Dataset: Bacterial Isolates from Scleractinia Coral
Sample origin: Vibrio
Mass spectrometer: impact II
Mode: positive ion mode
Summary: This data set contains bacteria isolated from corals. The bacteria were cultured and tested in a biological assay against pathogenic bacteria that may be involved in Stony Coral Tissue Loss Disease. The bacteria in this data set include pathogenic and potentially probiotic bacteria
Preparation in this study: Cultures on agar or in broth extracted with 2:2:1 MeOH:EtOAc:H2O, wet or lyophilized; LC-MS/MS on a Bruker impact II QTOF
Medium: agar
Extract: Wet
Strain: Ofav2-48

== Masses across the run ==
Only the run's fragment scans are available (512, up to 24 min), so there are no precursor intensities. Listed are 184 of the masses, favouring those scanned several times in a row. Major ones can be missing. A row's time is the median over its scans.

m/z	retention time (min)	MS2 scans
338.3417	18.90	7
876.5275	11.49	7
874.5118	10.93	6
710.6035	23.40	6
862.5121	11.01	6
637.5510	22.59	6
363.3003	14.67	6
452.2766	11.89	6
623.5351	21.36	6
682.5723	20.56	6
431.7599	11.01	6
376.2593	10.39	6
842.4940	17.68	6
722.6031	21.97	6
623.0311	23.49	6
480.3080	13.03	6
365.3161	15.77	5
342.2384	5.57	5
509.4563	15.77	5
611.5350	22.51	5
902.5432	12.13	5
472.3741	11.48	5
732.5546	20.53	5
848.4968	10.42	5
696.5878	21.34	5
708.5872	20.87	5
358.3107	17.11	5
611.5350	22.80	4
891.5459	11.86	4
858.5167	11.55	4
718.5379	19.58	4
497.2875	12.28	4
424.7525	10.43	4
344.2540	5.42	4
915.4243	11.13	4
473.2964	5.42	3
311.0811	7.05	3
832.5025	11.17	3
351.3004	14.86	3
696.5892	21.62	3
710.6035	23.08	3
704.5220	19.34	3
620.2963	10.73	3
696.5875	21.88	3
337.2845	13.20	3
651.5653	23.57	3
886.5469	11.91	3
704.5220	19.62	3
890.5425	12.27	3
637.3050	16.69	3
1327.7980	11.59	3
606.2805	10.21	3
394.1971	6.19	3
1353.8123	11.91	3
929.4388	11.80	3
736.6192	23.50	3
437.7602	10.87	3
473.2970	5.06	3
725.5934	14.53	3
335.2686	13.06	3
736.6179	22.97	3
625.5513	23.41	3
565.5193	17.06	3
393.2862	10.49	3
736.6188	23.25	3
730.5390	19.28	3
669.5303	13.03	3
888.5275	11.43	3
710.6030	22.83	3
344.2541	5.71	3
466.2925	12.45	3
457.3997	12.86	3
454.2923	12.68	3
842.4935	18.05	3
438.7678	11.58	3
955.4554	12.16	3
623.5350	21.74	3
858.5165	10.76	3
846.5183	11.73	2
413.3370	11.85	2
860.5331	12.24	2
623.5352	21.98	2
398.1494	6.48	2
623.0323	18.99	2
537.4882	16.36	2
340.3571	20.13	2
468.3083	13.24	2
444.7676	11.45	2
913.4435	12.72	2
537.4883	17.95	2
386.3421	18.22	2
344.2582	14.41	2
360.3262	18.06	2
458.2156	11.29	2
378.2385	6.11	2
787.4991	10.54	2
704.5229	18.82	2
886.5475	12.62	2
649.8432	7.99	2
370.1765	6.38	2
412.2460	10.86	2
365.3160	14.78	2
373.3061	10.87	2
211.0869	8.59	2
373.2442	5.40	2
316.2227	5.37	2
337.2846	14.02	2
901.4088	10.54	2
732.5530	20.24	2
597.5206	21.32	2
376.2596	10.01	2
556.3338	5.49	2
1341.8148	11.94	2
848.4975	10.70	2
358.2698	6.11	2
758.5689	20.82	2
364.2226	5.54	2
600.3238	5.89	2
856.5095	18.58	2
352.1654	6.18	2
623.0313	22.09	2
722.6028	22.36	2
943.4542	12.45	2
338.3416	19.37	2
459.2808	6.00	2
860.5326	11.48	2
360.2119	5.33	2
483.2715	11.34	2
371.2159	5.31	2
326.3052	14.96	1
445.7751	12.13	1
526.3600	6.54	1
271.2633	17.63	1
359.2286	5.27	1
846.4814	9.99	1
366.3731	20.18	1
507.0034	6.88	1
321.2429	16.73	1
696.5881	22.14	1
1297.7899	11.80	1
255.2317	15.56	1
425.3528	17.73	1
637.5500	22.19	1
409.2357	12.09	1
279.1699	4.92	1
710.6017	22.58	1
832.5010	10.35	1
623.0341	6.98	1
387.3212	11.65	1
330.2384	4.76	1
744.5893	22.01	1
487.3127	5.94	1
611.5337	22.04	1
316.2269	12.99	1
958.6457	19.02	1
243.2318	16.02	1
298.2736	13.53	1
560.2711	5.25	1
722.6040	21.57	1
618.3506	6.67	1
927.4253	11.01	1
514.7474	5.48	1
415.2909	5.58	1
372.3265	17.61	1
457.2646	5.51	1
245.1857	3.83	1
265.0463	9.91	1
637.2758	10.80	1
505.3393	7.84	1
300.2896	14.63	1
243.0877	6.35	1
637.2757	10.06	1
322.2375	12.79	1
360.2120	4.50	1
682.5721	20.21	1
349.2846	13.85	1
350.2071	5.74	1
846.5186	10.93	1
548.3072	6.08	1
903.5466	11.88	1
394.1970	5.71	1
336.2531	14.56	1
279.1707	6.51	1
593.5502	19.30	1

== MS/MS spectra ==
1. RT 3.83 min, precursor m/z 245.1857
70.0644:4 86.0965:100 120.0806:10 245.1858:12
[M+H]+ of C12H24N2O3; a weak lead is H-Leu-Ile-OH, CCC(C)C(NC(=O)C(N)CC(C)C)C(=O)O or something close to it.
Peaks:
  86.0965 = C5H12N+
  120.0806 = C8H10N+
  245.1858 = C12H25N2O3+ precursor

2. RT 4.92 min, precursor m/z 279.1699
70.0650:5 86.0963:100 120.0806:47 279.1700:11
[M+H]+ of C15H22N2O3; a weak lead is H-Leu-Phe-OH, CC(C)CC(N)C(=O)NC(Cc1ccccc1)C(=O)O or something close to it. Likely class: Carboxylic acids and derivatives.
Peaks:
  70.0650 = C4H8N+
  86.0963 = C5H12N+
  120.0806 = C8H10N+
  279.1700 = C15H23N2O3+ precursor

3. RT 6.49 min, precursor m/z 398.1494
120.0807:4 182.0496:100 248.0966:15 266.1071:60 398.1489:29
[M+H]+ of C16H23N5O5S; best candidate, uncertain: 2-Methylthioribosyl-trans-zeatin, CSc1nc(NCC=C(C)CO)c2ncn(C3OC(CO)C(O)C3O)c2n1.
Candidates for C16H23N5O5S [M+H]+, with the chance of each:
  0.70 2-Methylthioribosyl-trans-zeatin, CSc1nc(NCC=C(C)CO)c2ncn(C3OC(CO)C(O)C3O)c2n1
  0.30 not listed
Peaks:
  120.0807 = C8H10N+
  182.0496 = C6H8N5S+
  266.1071 = C11H16N5OS+
  398.1489 = C16H24N5O5S+ precursor

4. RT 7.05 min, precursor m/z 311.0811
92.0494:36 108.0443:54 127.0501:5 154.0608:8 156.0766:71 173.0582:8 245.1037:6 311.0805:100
C12H14N4O4S, seen as [M+H]+. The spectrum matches Sulfadimethoxine, O(C)c1nc(NS(=O)(=O)c2ccc(N)cc2)cc(OC)n1 (MSI level 2). Belongs to Benzenoids > Benzene and substituted derivatives.
Peaks:
  92.0494 = C6H6N+ (piece *c1ccc(N)cc1)
  108.0443 = C6H6NO+
  127.0501 = C5H7N2O2+
  154.0608 = C6H8N3O2+ (piece *Nc1cc(OC)nc(OC)n1)
  156.0766 = C6H10N3O2+ (piece *Nc1cc(OC)nc(OC)n1)
  173.0582 = C9H7N3O+•
  245.1037 = C12H13N4O2+ (loss of H2O2S)
  311.0805 = C12H15N4O4S+ precursor

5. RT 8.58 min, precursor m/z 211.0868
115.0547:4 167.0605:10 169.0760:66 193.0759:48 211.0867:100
[M+H]+ of C13H10N2O, probably 1-acetyl beta carboline, CC(=O)c1nccc2c1[nH]c1ccccc12.
Candidates for C13H10N2O [M+H]+, with the chance of each:
  0.74 1-acetyl beta carboline, CC(=O)c1nccc2c1[nH]c1ccccc12
  0.05 1-(3H-benzo[e]benzimidazol-2-yl)ethanone, CC(=O)c1nc2c(ccc3ccccc32)[nH]1
  0.21 not listed
Peaks:
  115.0547 = C9H7+ (loss of C4H4N2O)
  167.0605 = C11H7N2+ (loss of C2H4O)
  169.0760 = C11H9N2+ (loss of C2H2O)
  193.0759 = C13H9N2+ (loss of H2O)
  211.0867 = C13H11N2O+ precursor

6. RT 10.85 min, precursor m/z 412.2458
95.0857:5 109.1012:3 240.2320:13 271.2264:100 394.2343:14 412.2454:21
lysophosphatidylethanolamine; LPE 13:0; C18H38NO7P; [M+H]+.
Peaks:
  95.0857 = C7H11+
  240.2320 = C15H30NO+
  271.2264 = C16H31O3+
  394.2343 = C18H37NO6P+ (loss of H2O)
  412.2454 = C18H39NO7P+ precursor

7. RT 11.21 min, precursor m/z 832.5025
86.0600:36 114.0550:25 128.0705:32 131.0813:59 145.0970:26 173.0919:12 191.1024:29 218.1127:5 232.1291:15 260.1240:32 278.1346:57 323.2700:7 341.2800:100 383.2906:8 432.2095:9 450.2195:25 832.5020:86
[M+H]+ of C38H69N7O13; probably CCCCCCCCCCCCCC(=O)NC(CCCN(O)C(C)=O)C(=O)NC(CCCN(O)C(C)=O)C(=O)NC(CO)C(=O)NC(CCCN(O)C(C)=O)C(=O)O or a near isomer.
Peaks:
  86.0600 = C4H8NO+
  114.0550 = C5H8NO2+
  128.0705 = C6H10NO2+
  131.0813 = C5H11N2O2+
  145.0970 = C6H13N2O2+
  173.0919 = C7H13N2O3+
  191.1024 = C7H15N2O4+
  218.1127 = C8H16N3O4+
  323.2700 = C19H35N2O2+
  341.2800 = C19H37N2O3+
  832.5020 = C38H70N7O13+ precursor

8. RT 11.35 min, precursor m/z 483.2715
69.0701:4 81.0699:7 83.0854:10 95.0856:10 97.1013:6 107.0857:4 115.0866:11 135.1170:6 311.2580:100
Tentatively the lipid LPG 16:1 (C22H43O9P, [M+H]+).
Peaks:
  81.0699 = C6H9+
  83.0854 = C6H11+
  95.0856 = C7H11+
  97.1013 = C7H13+
  107.0857 = C8H11+
  135.1170 = C10H15+
  311.2580 = C19H35O3+

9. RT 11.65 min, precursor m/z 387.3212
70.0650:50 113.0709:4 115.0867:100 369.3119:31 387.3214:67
[M+H]+ of C21H42N2O4; a weak lead is 3-hydroxyhexadecanoyl ornithine, CCCCCCCCCCCCCC(O)CC(=O)NC(CCCN)C(=O)O or something close to it. Likely class: Carboxylic acids and derivatives.
Peaks:
  70.0650 = C4H8N+
  113.0709 = C5H9N2O+
  115.0867 = C5H11N2O+
  369.3119 = C21H41N2O3+ (loss of H2O)
  387.3214 = C21H43N2O4+ precursor

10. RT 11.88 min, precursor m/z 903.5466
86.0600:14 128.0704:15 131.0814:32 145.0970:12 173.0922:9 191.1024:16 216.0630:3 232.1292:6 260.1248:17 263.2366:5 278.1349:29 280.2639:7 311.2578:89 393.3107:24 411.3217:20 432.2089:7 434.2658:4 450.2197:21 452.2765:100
Likely the lipid LPE 16:1 (C21H42NO7P, [2M+H]+). Another ion of the same compound would help confirm this.
Peaks:
  86.0600 = C4H8NO+
  128.0704 = C6H10NO2+
  131.0814 = C5H11N2O2+
  145.0970 = C6H13N2O2+
  173.0922 = C7H13N2O3+
  191.1024 = C7H15N2O4+
  260.1248 = C8H23NO6P+
  263.2366 = C18H31O+
  280.2639 = C18H34NO+
  311.2578 = C19H35O3+
  434.2658 = C21H41NO6P+
  452.2765 = C21H43NO7P+

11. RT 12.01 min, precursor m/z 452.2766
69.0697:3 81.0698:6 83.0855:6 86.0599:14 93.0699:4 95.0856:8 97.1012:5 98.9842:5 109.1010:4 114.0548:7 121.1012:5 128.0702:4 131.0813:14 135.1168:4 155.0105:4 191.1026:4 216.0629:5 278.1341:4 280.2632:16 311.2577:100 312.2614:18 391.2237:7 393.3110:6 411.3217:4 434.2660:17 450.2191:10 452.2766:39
Elutes with scan 10, and together they fit one molecule, C21H42NO7P, as [2M+H]+ there and [M+H]+ here. LPE 16:1, C21H42NO7P, [M+H]+; lysophosphatidylethanolamine by its class-specific fragments.
Peaks:
  81.0698 = C6H9+
  83.0855 = C6H11+
  86.0599 = C4H8NO+
  95.0856 = C7H11+
  97.1012 = C7H13+
  98.9842 = H4O4P+
  114.0548 = C5H8NO2+
  121.1012 = C9H13+
  128.0702 = C6H10NO2+
  135.1168 = C10H15+
  216.0629 = C5H15NO6P+
  280.2632 = C18H34NO+
  311.2577 = C19H35O3+
  391.2237 = C19H36O6P+ (loss of C2H7NO)
  434.2660 = C21H41NO6P+ (loss of H2O)
  452.2766 = C21H43NO7P+ precursor

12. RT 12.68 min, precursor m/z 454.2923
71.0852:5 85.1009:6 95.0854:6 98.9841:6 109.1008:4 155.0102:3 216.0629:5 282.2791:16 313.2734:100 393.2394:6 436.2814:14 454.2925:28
Lipid: LPE 16:0 (C21H44NO7P, [M+H]+). The spectrum gives chain length, not branching or attachment site.
Peaks:
  71.0852 = C5H11+
  85.1009 = C6H13+
  95.0854 = C7H11+
  98.9841 = H4O4P+
  216.0629 = C5H15NO6P+
  282.2791 = C18H36NO+
  313.2734 = C19H37O3+
  393.2394 = C19H38O6P+ (loss of C2H7NO)
  436.2814 = C21H43NO6P+ (loss of H2O)
  454.2925 = C21H45NO7P+ precursor

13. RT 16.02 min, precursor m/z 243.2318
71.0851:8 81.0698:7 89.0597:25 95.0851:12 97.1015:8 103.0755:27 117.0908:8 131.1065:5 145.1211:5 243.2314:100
[M+H]+ of C15H30O2; probably Pentadecanoic acid, CCCCCCCCCCCCCCC(=O)O or a near isomer. Likely class: Fatty Acyls.
Candidates for C15H30O2 [M+H]+, with the chance of each:
  0.39 Pentadecanoic acid, CCCCCCCCCCCCCCC(=O)O
  0.07 Methyl tetradecanoate, CCCCCCCCCCCCCC(=O)OC
  0.54 not listed
Peaks:
  71.0851 = C5H11+
  81.0698 = C6H9+
  95.0851 = C7H11+
  97.1015 = C7H13+
  103.0755 = C5H11O2+
  117.0908 = C6H13O2+
  131.1065 = C7H15O2+
  243.2314 = C15H31O2+ precursor

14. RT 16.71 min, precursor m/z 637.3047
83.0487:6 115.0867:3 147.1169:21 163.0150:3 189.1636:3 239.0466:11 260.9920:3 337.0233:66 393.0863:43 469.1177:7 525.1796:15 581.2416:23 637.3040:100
[M+H]+ of C33H50O8P2; best candidate, uncertain: CC(C)(C)c1ccc(OP2(=O)OCC3(CO2)COP(=O)(Oc2ccc(C(C)(C)C)cc2C(C)(C)C)OC3)c(C(C)(C)C)c1.
Candidates for C33H50O8P2 [M+H]+, with the chance of each:
  0.64 CC(C)(C)c1ccc(OP2(=O)OCC3(CO2)COP(=O)(Oc2ccc(C(C)(C)C)cc2C(C)(C)C)OC3)c(C(C)(C)C)c1
  0.36 not listed
Peaks:
  83.0487 = C5H7O+
  147.1169 = C11H15+
  163.0150 = C5H8O4P+
  189.1636 = C14H21+
  239.0466 = C11H12O4P+
  337.0233 = C11H15O8P2+
  393.0863 = C15H23O8P2+
  469.1177 = C21H27O8P2+
  525.1796 = C25H35O8P2+
  581.2416 = C29H43O8P2+ (loss of C4H8)
  637.3040 = C33H51O8P2+ precursor

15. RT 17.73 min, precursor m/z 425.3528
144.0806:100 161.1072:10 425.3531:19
Tentatively the lipid FA 18:1 amide of tryptamine (C28H44N2O, [M+H]+).
Peaks:
  144.0806 = C10H10N+
  161.1072 = C10H13N2+
  425.3531 = C28H45N2O+ precursor

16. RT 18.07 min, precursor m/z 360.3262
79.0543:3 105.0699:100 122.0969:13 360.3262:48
[M+H]+ of C24H41NO; a weak lead is C16 0 N-Acyl 2-phenylethylamine, CCCCCCCCCCCCCCCC(=O)NCCc1ccccc1 or something close to it.
Candidates for C24H41NO [M+H]+, with the chance of each:
  0.22 C16 0 N-Acyl 2-phenylethylamine, CCCCCCCCCCCCCCCC(=O)NCCc1ccccc1
  0.78 not listed
Peaks:
  105.0699 = C8H9+
  122.0969 = C8H12N+
  360.3262 = C24H42NO+ precursor

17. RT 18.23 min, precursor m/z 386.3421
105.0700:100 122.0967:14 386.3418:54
Tentatively the lipid FA 18:1 amide of phenethylamine (C26H43NO, [M+H]+).
Peaks:
  105.0700 = C8H9+
  122.0967 = C8H12N+
  386.3418 = C26H44NO+ precursor

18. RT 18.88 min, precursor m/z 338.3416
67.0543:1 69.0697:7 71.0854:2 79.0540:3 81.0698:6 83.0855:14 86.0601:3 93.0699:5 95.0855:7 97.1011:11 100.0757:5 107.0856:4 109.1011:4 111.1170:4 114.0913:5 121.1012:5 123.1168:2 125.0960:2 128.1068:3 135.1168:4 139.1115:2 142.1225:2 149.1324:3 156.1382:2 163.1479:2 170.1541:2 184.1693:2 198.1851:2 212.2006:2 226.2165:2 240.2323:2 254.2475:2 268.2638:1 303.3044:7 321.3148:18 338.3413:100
Lipid FA 22:1 amide (C22H43NO, [M+H]+), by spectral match. Compound class: fatty acid amide.
Peaks:
  67.0543 = C5H7+
  69.0697 = C5H9+
  71.0854 = C5H11+
  79.0540 = C6H7+
  81.0698 = C6H9+
  83.0855 = C6H11+
  86.0601 = C4H8NO+
  93.0699 = C7H9+
  95.0855 = C7H11+
  97.1011 = C7H13+
  100.0757 = C5H10NO+
  107.0856 = C8H11+
  109.1011 = C8H13+
  111.1170 = C8H15+
  114.0913 = C6H12NO+
  121.1012 = C9H13+
  123.1168 = C9H15+
  125.0960 = C8H13O+
  128.1068 = C7H14NO+
  135.1168 = C10H15+
  139.1115 = C9H15O+
  142.1225 = C8H16NO+
  149.1324 = C11H17+
  156.1382 = C9H18NO+
  163.1479 = C12H19+
  170.1541 = C10H20NO+
  198.1851 = C12H24NO+
  212.2006 = C13H26NO+
  226.2165 = C14H28NO+
  240.2323 = C15H30NO+ (loss of C7H14)
  254.2475 = C16H32NO+ (loss of C6H12)
  268.2638 = C17H34NO+ (loss of C5H10)
  303.3044 = C22H39+ (loss of H2O + NH3)
  321.3148 = C22H41O+ (loss of NH3)
  338.3413 = C22H44NO+ precursor

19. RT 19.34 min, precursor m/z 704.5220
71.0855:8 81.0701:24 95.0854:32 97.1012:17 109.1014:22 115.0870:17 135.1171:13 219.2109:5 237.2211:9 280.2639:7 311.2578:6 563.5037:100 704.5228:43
PE 33:1, C38H74NO8P, [M+H]+; phosphatidylethanolamine by its class-specific fragments.
Peaks:
  71.0855 = C5H11+
  81.0701 = C6H9+
  95.0854 = C7H11+
  97.1012 = C7H13+
  109.1014 = C8H13+
  135.1171 = C10H15+
  219.2109 = C16H27+
  237.2211 = C16H29O+
  280.2639 = C18H34NO+
  311.2578 = C19H35O3+
  563.5037 = C36H67O4+
  704.5228 = C38H75NO8P+ precursor

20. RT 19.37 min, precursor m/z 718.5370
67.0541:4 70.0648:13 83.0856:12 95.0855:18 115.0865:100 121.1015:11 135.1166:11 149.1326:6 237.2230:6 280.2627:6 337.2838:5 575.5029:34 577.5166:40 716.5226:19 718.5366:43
[M+H]+ of PE 34:1, C39H76NO8P (rule-based lipid annotation). Only the total of carbons and double bonds is known.
Peaks:
  70.0648 = C4H8N+
  83.0856 = C6H11+
  95.0855 = C7H11+
  121.1015 = C9H13+
  135.1166 = C10H15+
  149.1326 = C11H17+
  280.2627 = C18H34NO+
  575.5029 = C37H67O4+
  577.5166 = C37H69O4+
  718.5366 = C39H77NO8P+ precursor

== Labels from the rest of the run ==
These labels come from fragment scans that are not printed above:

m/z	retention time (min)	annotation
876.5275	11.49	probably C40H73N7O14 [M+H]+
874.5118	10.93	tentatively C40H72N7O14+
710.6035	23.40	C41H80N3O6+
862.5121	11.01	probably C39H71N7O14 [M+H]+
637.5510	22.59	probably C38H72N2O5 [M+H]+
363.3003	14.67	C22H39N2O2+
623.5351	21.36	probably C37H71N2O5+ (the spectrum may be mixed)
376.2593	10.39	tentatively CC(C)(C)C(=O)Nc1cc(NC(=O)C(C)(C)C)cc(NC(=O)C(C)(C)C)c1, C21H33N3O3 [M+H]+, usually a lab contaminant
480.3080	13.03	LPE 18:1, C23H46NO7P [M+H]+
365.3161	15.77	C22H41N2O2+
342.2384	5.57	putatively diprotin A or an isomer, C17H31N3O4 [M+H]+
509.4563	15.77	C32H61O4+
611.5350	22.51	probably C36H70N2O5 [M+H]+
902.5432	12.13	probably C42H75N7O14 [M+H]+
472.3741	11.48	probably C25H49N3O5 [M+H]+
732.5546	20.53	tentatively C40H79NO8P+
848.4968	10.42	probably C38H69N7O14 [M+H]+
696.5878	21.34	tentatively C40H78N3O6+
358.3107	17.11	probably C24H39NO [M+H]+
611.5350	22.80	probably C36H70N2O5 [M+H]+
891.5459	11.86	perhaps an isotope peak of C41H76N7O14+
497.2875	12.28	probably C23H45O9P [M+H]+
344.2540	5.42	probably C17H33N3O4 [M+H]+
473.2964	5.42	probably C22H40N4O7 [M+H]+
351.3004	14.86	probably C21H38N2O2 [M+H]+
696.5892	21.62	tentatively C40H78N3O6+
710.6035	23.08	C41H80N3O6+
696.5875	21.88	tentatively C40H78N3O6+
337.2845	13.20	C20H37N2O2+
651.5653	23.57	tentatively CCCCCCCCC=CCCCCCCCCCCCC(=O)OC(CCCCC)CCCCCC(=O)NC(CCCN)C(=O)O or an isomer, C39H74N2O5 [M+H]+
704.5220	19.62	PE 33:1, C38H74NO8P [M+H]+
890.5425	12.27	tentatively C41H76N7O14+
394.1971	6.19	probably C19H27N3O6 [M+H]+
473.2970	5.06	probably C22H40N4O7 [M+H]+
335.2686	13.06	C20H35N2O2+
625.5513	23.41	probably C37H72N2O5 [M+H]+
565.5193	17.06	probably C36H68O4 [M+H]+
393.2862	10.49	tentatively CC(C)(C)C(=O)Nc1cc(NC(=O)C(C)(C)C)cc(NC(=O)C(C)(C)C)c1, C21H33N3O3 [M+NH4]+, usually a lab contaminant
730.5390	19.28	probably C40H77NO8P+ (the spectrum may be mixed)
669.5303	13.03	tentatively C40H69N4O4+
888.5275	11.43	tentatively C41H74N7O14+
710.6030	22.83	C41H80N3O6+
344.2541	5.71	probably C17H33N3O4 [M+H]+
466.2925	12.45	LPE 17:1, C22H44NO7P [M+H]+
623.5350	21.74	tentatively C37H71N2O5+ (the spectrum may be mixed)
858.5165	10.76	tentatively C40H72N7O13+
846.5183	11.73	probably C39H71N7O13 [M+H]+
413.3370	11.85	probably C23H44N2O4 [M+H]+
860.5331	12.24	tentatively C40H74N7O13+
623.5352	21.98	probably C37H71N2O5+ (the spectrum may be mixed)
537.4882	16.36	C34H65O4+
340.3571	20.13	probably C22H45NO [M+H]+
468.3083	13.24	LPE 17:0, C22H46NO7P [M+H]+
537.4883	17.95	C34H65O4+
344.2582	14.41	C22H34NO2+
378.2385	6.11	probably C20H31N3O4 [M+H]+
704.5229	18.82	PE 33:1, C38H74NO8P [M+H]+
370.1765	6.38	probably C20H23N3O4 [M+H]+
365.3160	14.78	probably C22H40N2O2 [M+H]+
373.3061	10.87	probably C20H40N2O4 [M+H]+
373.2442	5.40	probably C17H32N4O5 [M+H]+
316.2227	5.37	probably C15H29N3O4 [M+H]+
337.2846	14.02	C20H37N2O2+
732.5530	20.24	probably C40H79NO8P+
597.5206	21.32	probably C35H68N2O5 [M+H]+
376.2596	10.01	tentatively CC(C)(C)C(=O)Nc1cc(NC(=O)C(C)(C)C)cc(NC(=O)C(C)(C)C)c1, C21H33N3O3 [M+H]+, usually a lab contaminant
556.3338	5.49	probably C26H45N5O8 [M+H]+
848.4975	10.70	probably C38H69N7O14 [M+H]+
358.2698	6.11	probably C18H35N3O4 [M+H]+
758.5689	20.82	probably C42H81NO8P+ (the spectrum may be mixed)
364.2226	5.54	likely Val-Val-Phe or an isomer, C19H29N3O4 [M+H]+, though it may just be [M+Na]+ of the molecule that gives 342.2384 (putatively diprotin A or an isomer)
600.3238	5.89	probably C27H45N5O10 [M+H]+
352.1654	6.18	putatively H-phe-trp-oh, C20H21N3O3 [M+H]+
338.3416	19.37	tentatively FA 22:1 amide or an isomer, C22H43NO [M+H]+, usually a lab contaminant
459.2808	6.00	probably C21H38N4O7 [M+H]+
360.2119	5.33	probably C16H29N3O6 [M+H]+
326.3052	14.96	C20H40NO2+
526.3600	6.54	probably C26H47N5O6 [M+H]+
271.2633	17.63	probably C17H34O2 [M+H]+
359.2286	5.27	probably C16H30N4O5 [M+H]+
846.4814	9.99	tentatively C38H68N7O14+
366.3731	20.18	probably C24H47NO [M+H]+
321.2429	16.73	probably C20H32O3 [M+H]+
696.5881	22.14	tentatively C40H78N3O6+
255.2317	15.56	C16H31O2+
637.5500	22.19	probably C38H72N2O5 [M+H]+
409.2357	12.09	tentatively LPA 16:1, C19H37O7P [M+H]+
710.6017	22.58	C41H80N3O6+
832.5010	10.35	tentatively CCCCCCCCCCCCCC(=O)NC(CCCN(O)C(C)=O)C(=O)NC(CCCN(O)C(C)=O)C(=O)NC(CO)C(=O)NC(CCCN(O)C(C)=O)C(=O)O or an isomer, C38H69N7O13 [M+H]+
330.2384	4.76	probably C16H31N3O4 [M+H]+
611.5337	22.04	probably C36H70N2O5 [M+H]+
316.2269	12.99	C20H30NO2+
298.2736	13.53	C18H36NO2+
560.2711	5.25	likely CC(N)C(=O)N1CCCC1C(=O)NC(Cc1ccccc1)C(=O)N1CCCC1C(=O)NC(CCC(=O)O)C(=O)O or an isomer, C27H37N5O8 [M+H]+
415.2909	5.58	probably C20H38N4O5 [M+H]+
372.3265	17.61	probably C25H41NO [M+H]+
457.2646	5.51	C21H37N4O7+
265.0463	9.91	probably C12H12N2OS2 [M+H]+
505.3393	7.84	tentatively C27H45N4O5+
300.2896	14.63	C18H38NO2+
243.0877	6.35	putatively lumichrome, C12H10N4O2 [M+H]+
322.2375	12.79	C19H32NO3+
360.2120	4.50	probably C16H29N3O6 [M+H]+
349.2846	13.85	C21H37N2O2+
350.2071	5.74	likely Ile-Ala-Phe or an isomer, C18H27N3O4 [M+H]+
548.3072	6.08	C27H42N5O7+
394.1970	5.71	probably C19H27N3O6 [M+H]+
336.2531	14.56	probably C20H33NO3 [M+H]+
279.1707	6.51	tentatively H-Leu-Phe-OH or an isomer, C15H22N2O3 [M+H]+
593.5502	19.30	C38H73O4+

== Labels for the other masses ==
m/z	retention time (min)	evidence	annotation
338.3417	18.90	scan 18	putatively FA 22:1 amide, C22H43NO [M+H]+, usually a lab contaminant
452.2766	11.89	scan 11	LPE 16:1, C21H42NO7P [M+H]+
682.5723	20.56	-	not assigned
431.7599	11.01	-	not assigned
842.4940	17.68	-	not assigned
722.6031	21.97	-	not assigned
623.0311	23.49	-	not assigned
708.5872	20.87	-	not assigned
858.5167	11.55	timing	probably [M+H-H2O]+ of the molecule that gives 876.5275 (C40H73N7O14)
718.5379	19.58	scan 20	PE 34:1, C39H76NO8P [M+H]+
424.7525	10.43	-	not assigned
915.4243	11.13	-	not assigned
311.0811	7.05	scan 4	putatively Sulfadimethoxine, C12H14N4O4S [M+H]+, often an added standard
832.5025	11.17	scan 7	likely CCCCCCCCCCCCCC(=O)NC(CCCN(O)C(C)=O)C(=O)NC(CCCN(O)C(C)=O)C(=O)NC(CO)C(=O)NC(CCCN(O)C(C)=O)C(=O)O or an isomer, C38H69N7O13 [M+H]+
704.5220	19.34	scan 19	PE 33:1, C38H74NO8P [M+H]+
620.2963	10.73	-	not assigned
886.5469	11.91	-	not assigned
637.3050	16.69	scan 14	tentatively CC(C)(C)c1ccc(OP2(=O)OCC3(CO2)COP(=O)(Oc2ccc(C(C)(C)C)cc2C(C)(C)C)OC3)c(C(C)(C)C)c1, C33H50O8P2 [M+H]+, usually a lab contaminant
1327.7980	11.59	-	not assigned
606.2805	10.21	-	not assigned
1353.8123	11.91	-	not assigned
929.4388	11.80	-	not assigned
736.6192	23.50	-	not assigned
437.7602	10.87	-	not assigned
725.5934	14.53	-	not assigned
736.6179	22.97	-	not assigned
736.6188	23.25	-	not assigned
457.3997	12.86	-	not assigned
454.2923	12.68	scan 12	LPE 16:0, C21H44NO7P [M+H]+
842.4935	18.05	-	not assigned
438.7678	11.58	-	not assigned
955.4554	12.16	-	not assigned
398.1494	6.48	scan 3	tentatively 2-Methylthioribosyl-trans-zeatin, C16H23N5O5S [M+H]+
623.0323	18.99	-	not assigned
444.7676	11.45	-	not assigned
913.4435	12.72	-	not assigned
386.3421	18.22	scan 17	tentatively FA 18:1 amide of phenethylamine, C26H43NO [M+H]+
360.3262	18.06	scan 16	tentatively C16 0 N-Acyl 2-phenylethylamine or an isomer, C24H41NO [M+H]+
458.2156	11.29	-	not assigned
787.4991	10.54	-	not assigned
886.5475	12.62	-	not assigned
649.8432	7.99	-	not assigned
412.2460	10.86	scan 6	LPE 13:0, C18H38NO7P [M+H]+
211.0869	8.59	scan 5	likely 1-acetyl beta carboline, C13H10N2O [M+H]+
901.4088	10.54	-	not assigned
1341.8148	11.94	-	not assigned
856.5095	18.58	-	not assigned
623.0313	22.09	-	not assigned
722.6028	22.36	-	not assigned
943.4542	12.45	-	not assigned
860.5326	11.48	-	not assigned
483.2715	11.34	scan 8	tentatively LPG 16:1, C22H43O9P [M+H]+
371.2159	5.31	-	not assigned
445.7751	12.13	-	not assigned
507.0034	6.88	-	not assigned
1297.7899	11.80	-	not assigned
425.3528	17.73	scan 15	tentatively FA 18:1 amide of tryptamine, C28H44N2O [M+H]+
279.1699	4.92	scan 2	tentatively H-Leu-Phe-OH or an isomer, C15H22N2O3 [M+H]+
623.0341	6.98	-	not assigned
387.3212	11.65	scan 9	tentatively 3-hydroxyhexadecanoyl ornithine or an isomer, C21H42N2O4 [M+H]+
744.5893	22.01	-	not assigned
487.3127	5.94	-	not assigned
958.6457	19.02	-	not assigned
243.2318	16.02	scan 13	likely Pentadecanoic acid or an isomer, C15H30O2 [M+H]+
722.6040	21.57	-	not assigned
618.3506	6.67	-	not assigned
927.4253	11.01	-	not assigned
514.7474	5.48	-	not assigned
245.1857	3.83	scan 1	tentatively H-Leu-Ile-OH or an isomer, C12H24N2O3 [M+H]+
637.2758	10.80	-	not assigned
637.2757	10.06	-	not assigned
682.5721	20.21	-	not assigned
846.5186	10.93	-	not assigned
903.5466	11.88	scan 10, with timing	probably [2M+H]+ of the molecule that gives 452.2766 (LPE 16:1)

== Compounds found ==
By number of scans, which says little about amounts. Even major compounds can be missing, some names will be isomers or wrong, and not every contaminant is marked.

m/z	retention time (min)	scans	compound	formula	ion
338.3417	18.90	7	putatively FA 22:1 amide, usually a lab contaminant	C22H43NO	[M+H]+
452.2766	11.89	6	LPE 16:1	C21H42NO7P	[M+H]+
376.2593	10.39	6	tentatively CC(C)(C)C(=O)Nc1cc(NC(=O)C(C)(C)C)cc(NC(=O)C(C)(C)C)c1, usually a lab contaminant	C21H33N3O3	[M+H]+
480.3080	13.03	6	LPE 18:1	C23H46NO7P	[M+H]+
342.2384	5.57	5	putatively diprotin A or an isomer	C17H31N3O4	[M+H]+
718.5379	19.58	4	PE 34:1	C39H76NO8P	[M+H]+
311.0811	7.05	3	putatively Sulfadimethoxine, often an added standard	C12H14N4O4S	[M+H]+
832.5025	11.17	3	likely CCCCCCCCCCCCCC(=O)NC(CCCN(O)C(C)=O)C(=O)NC(CCCN(O)C(C)=O)C(=O)NC(CO)C(=O)NC(CCCN(O)C(C)=O)C(=O)O or an isomer	C38H69N7O13	[M+H]+
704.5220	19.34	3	PE 33:1	C38H74NO8P	[M+H]+
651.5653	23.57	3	tentatively CCCCCCCCC=CCCCCCCCCCCCC(=O)OC(CCCCC)CCCCCC(=O)NC(CCCN)C(=O)O or an isomer	C39H74N2O5	[M+H]+
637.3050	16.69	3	tentatively CC(C)(C)c1ccc(OP2(=O)OCC3(CO2)COP(=O)(Oc2ccc(C(C)(C)C)cc2C(C)(C)C)OC3)c(C(C)(C)C)c1, usually a lab contaminant	C33H50O8P2	[M+H]+
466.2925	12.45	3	LPE 17:1	C22H44NO7P	[M+H]+
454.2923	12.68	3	LPE 16:0	C21H44NO7P	[M+H]+
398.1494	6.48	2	tentatively 2-Methylthioribosyl-trans-zeatin	C16H23N5O5S	[M+H]+
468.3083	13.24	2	LPE 17:0	C22H46NO7P	[M+H]+
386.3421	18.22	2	tentatively FA 18:1 amide of phenethylamine	C26H43NO	[M+H]+
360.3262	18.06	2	tentatively C16 0 N-Acyl 2-phenylethylamine or an isomer	C24H41NO	[M+H]+
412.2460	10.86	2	LPE 13:0	C18H38NO7P	[M+H]+
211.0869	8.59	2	likely 1-acetyl beta carboline	C13H10N2O	[M+H]+
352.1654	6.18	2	putatively H-phe-trp-oh	C20H21N3O3	[M+H]+
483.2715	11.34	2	tentatively LPG 16:1	C22H43O9P	[M+H]+
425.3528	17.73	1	tentatively FA 18:1 amide of tryptamine	C28H44N2O	[M+H]+
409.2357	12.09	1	tentatively LPA 16:1	C19H37O7P	[M+H]+
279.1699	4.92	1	tentatively H-Leu-Phe-OH or an isomer	C15H22N2O3	[M+H]+
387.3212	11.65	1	tentatively 3-hydroxyhexadecanoyl ornithine or an isomer	C21H42N2O4	[M+H]+
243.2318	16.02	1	likely Pentadecanoic acid or an isomer	C15H30O2	[M+H]+
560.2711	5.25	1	likely CC(N)C(=O)N1CCCC1C(=O)NC(Cc1ccccc1)C(=O)N1CCCC1C(=O)NC(CCC(=O)O)C(=O)O or an isomer	C27H37N5O8	[M+H]+
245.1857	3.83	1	tentatively H-Leu-Ile-OH or an isomer	C12H24N2O3	[M+H]+
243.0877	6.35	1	putatively lumichrome	C12H10N4O2	[M+H]+
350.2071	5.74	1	likely Ile-Ala-Phe or an isomer	C18H27N3O4	[M+H]+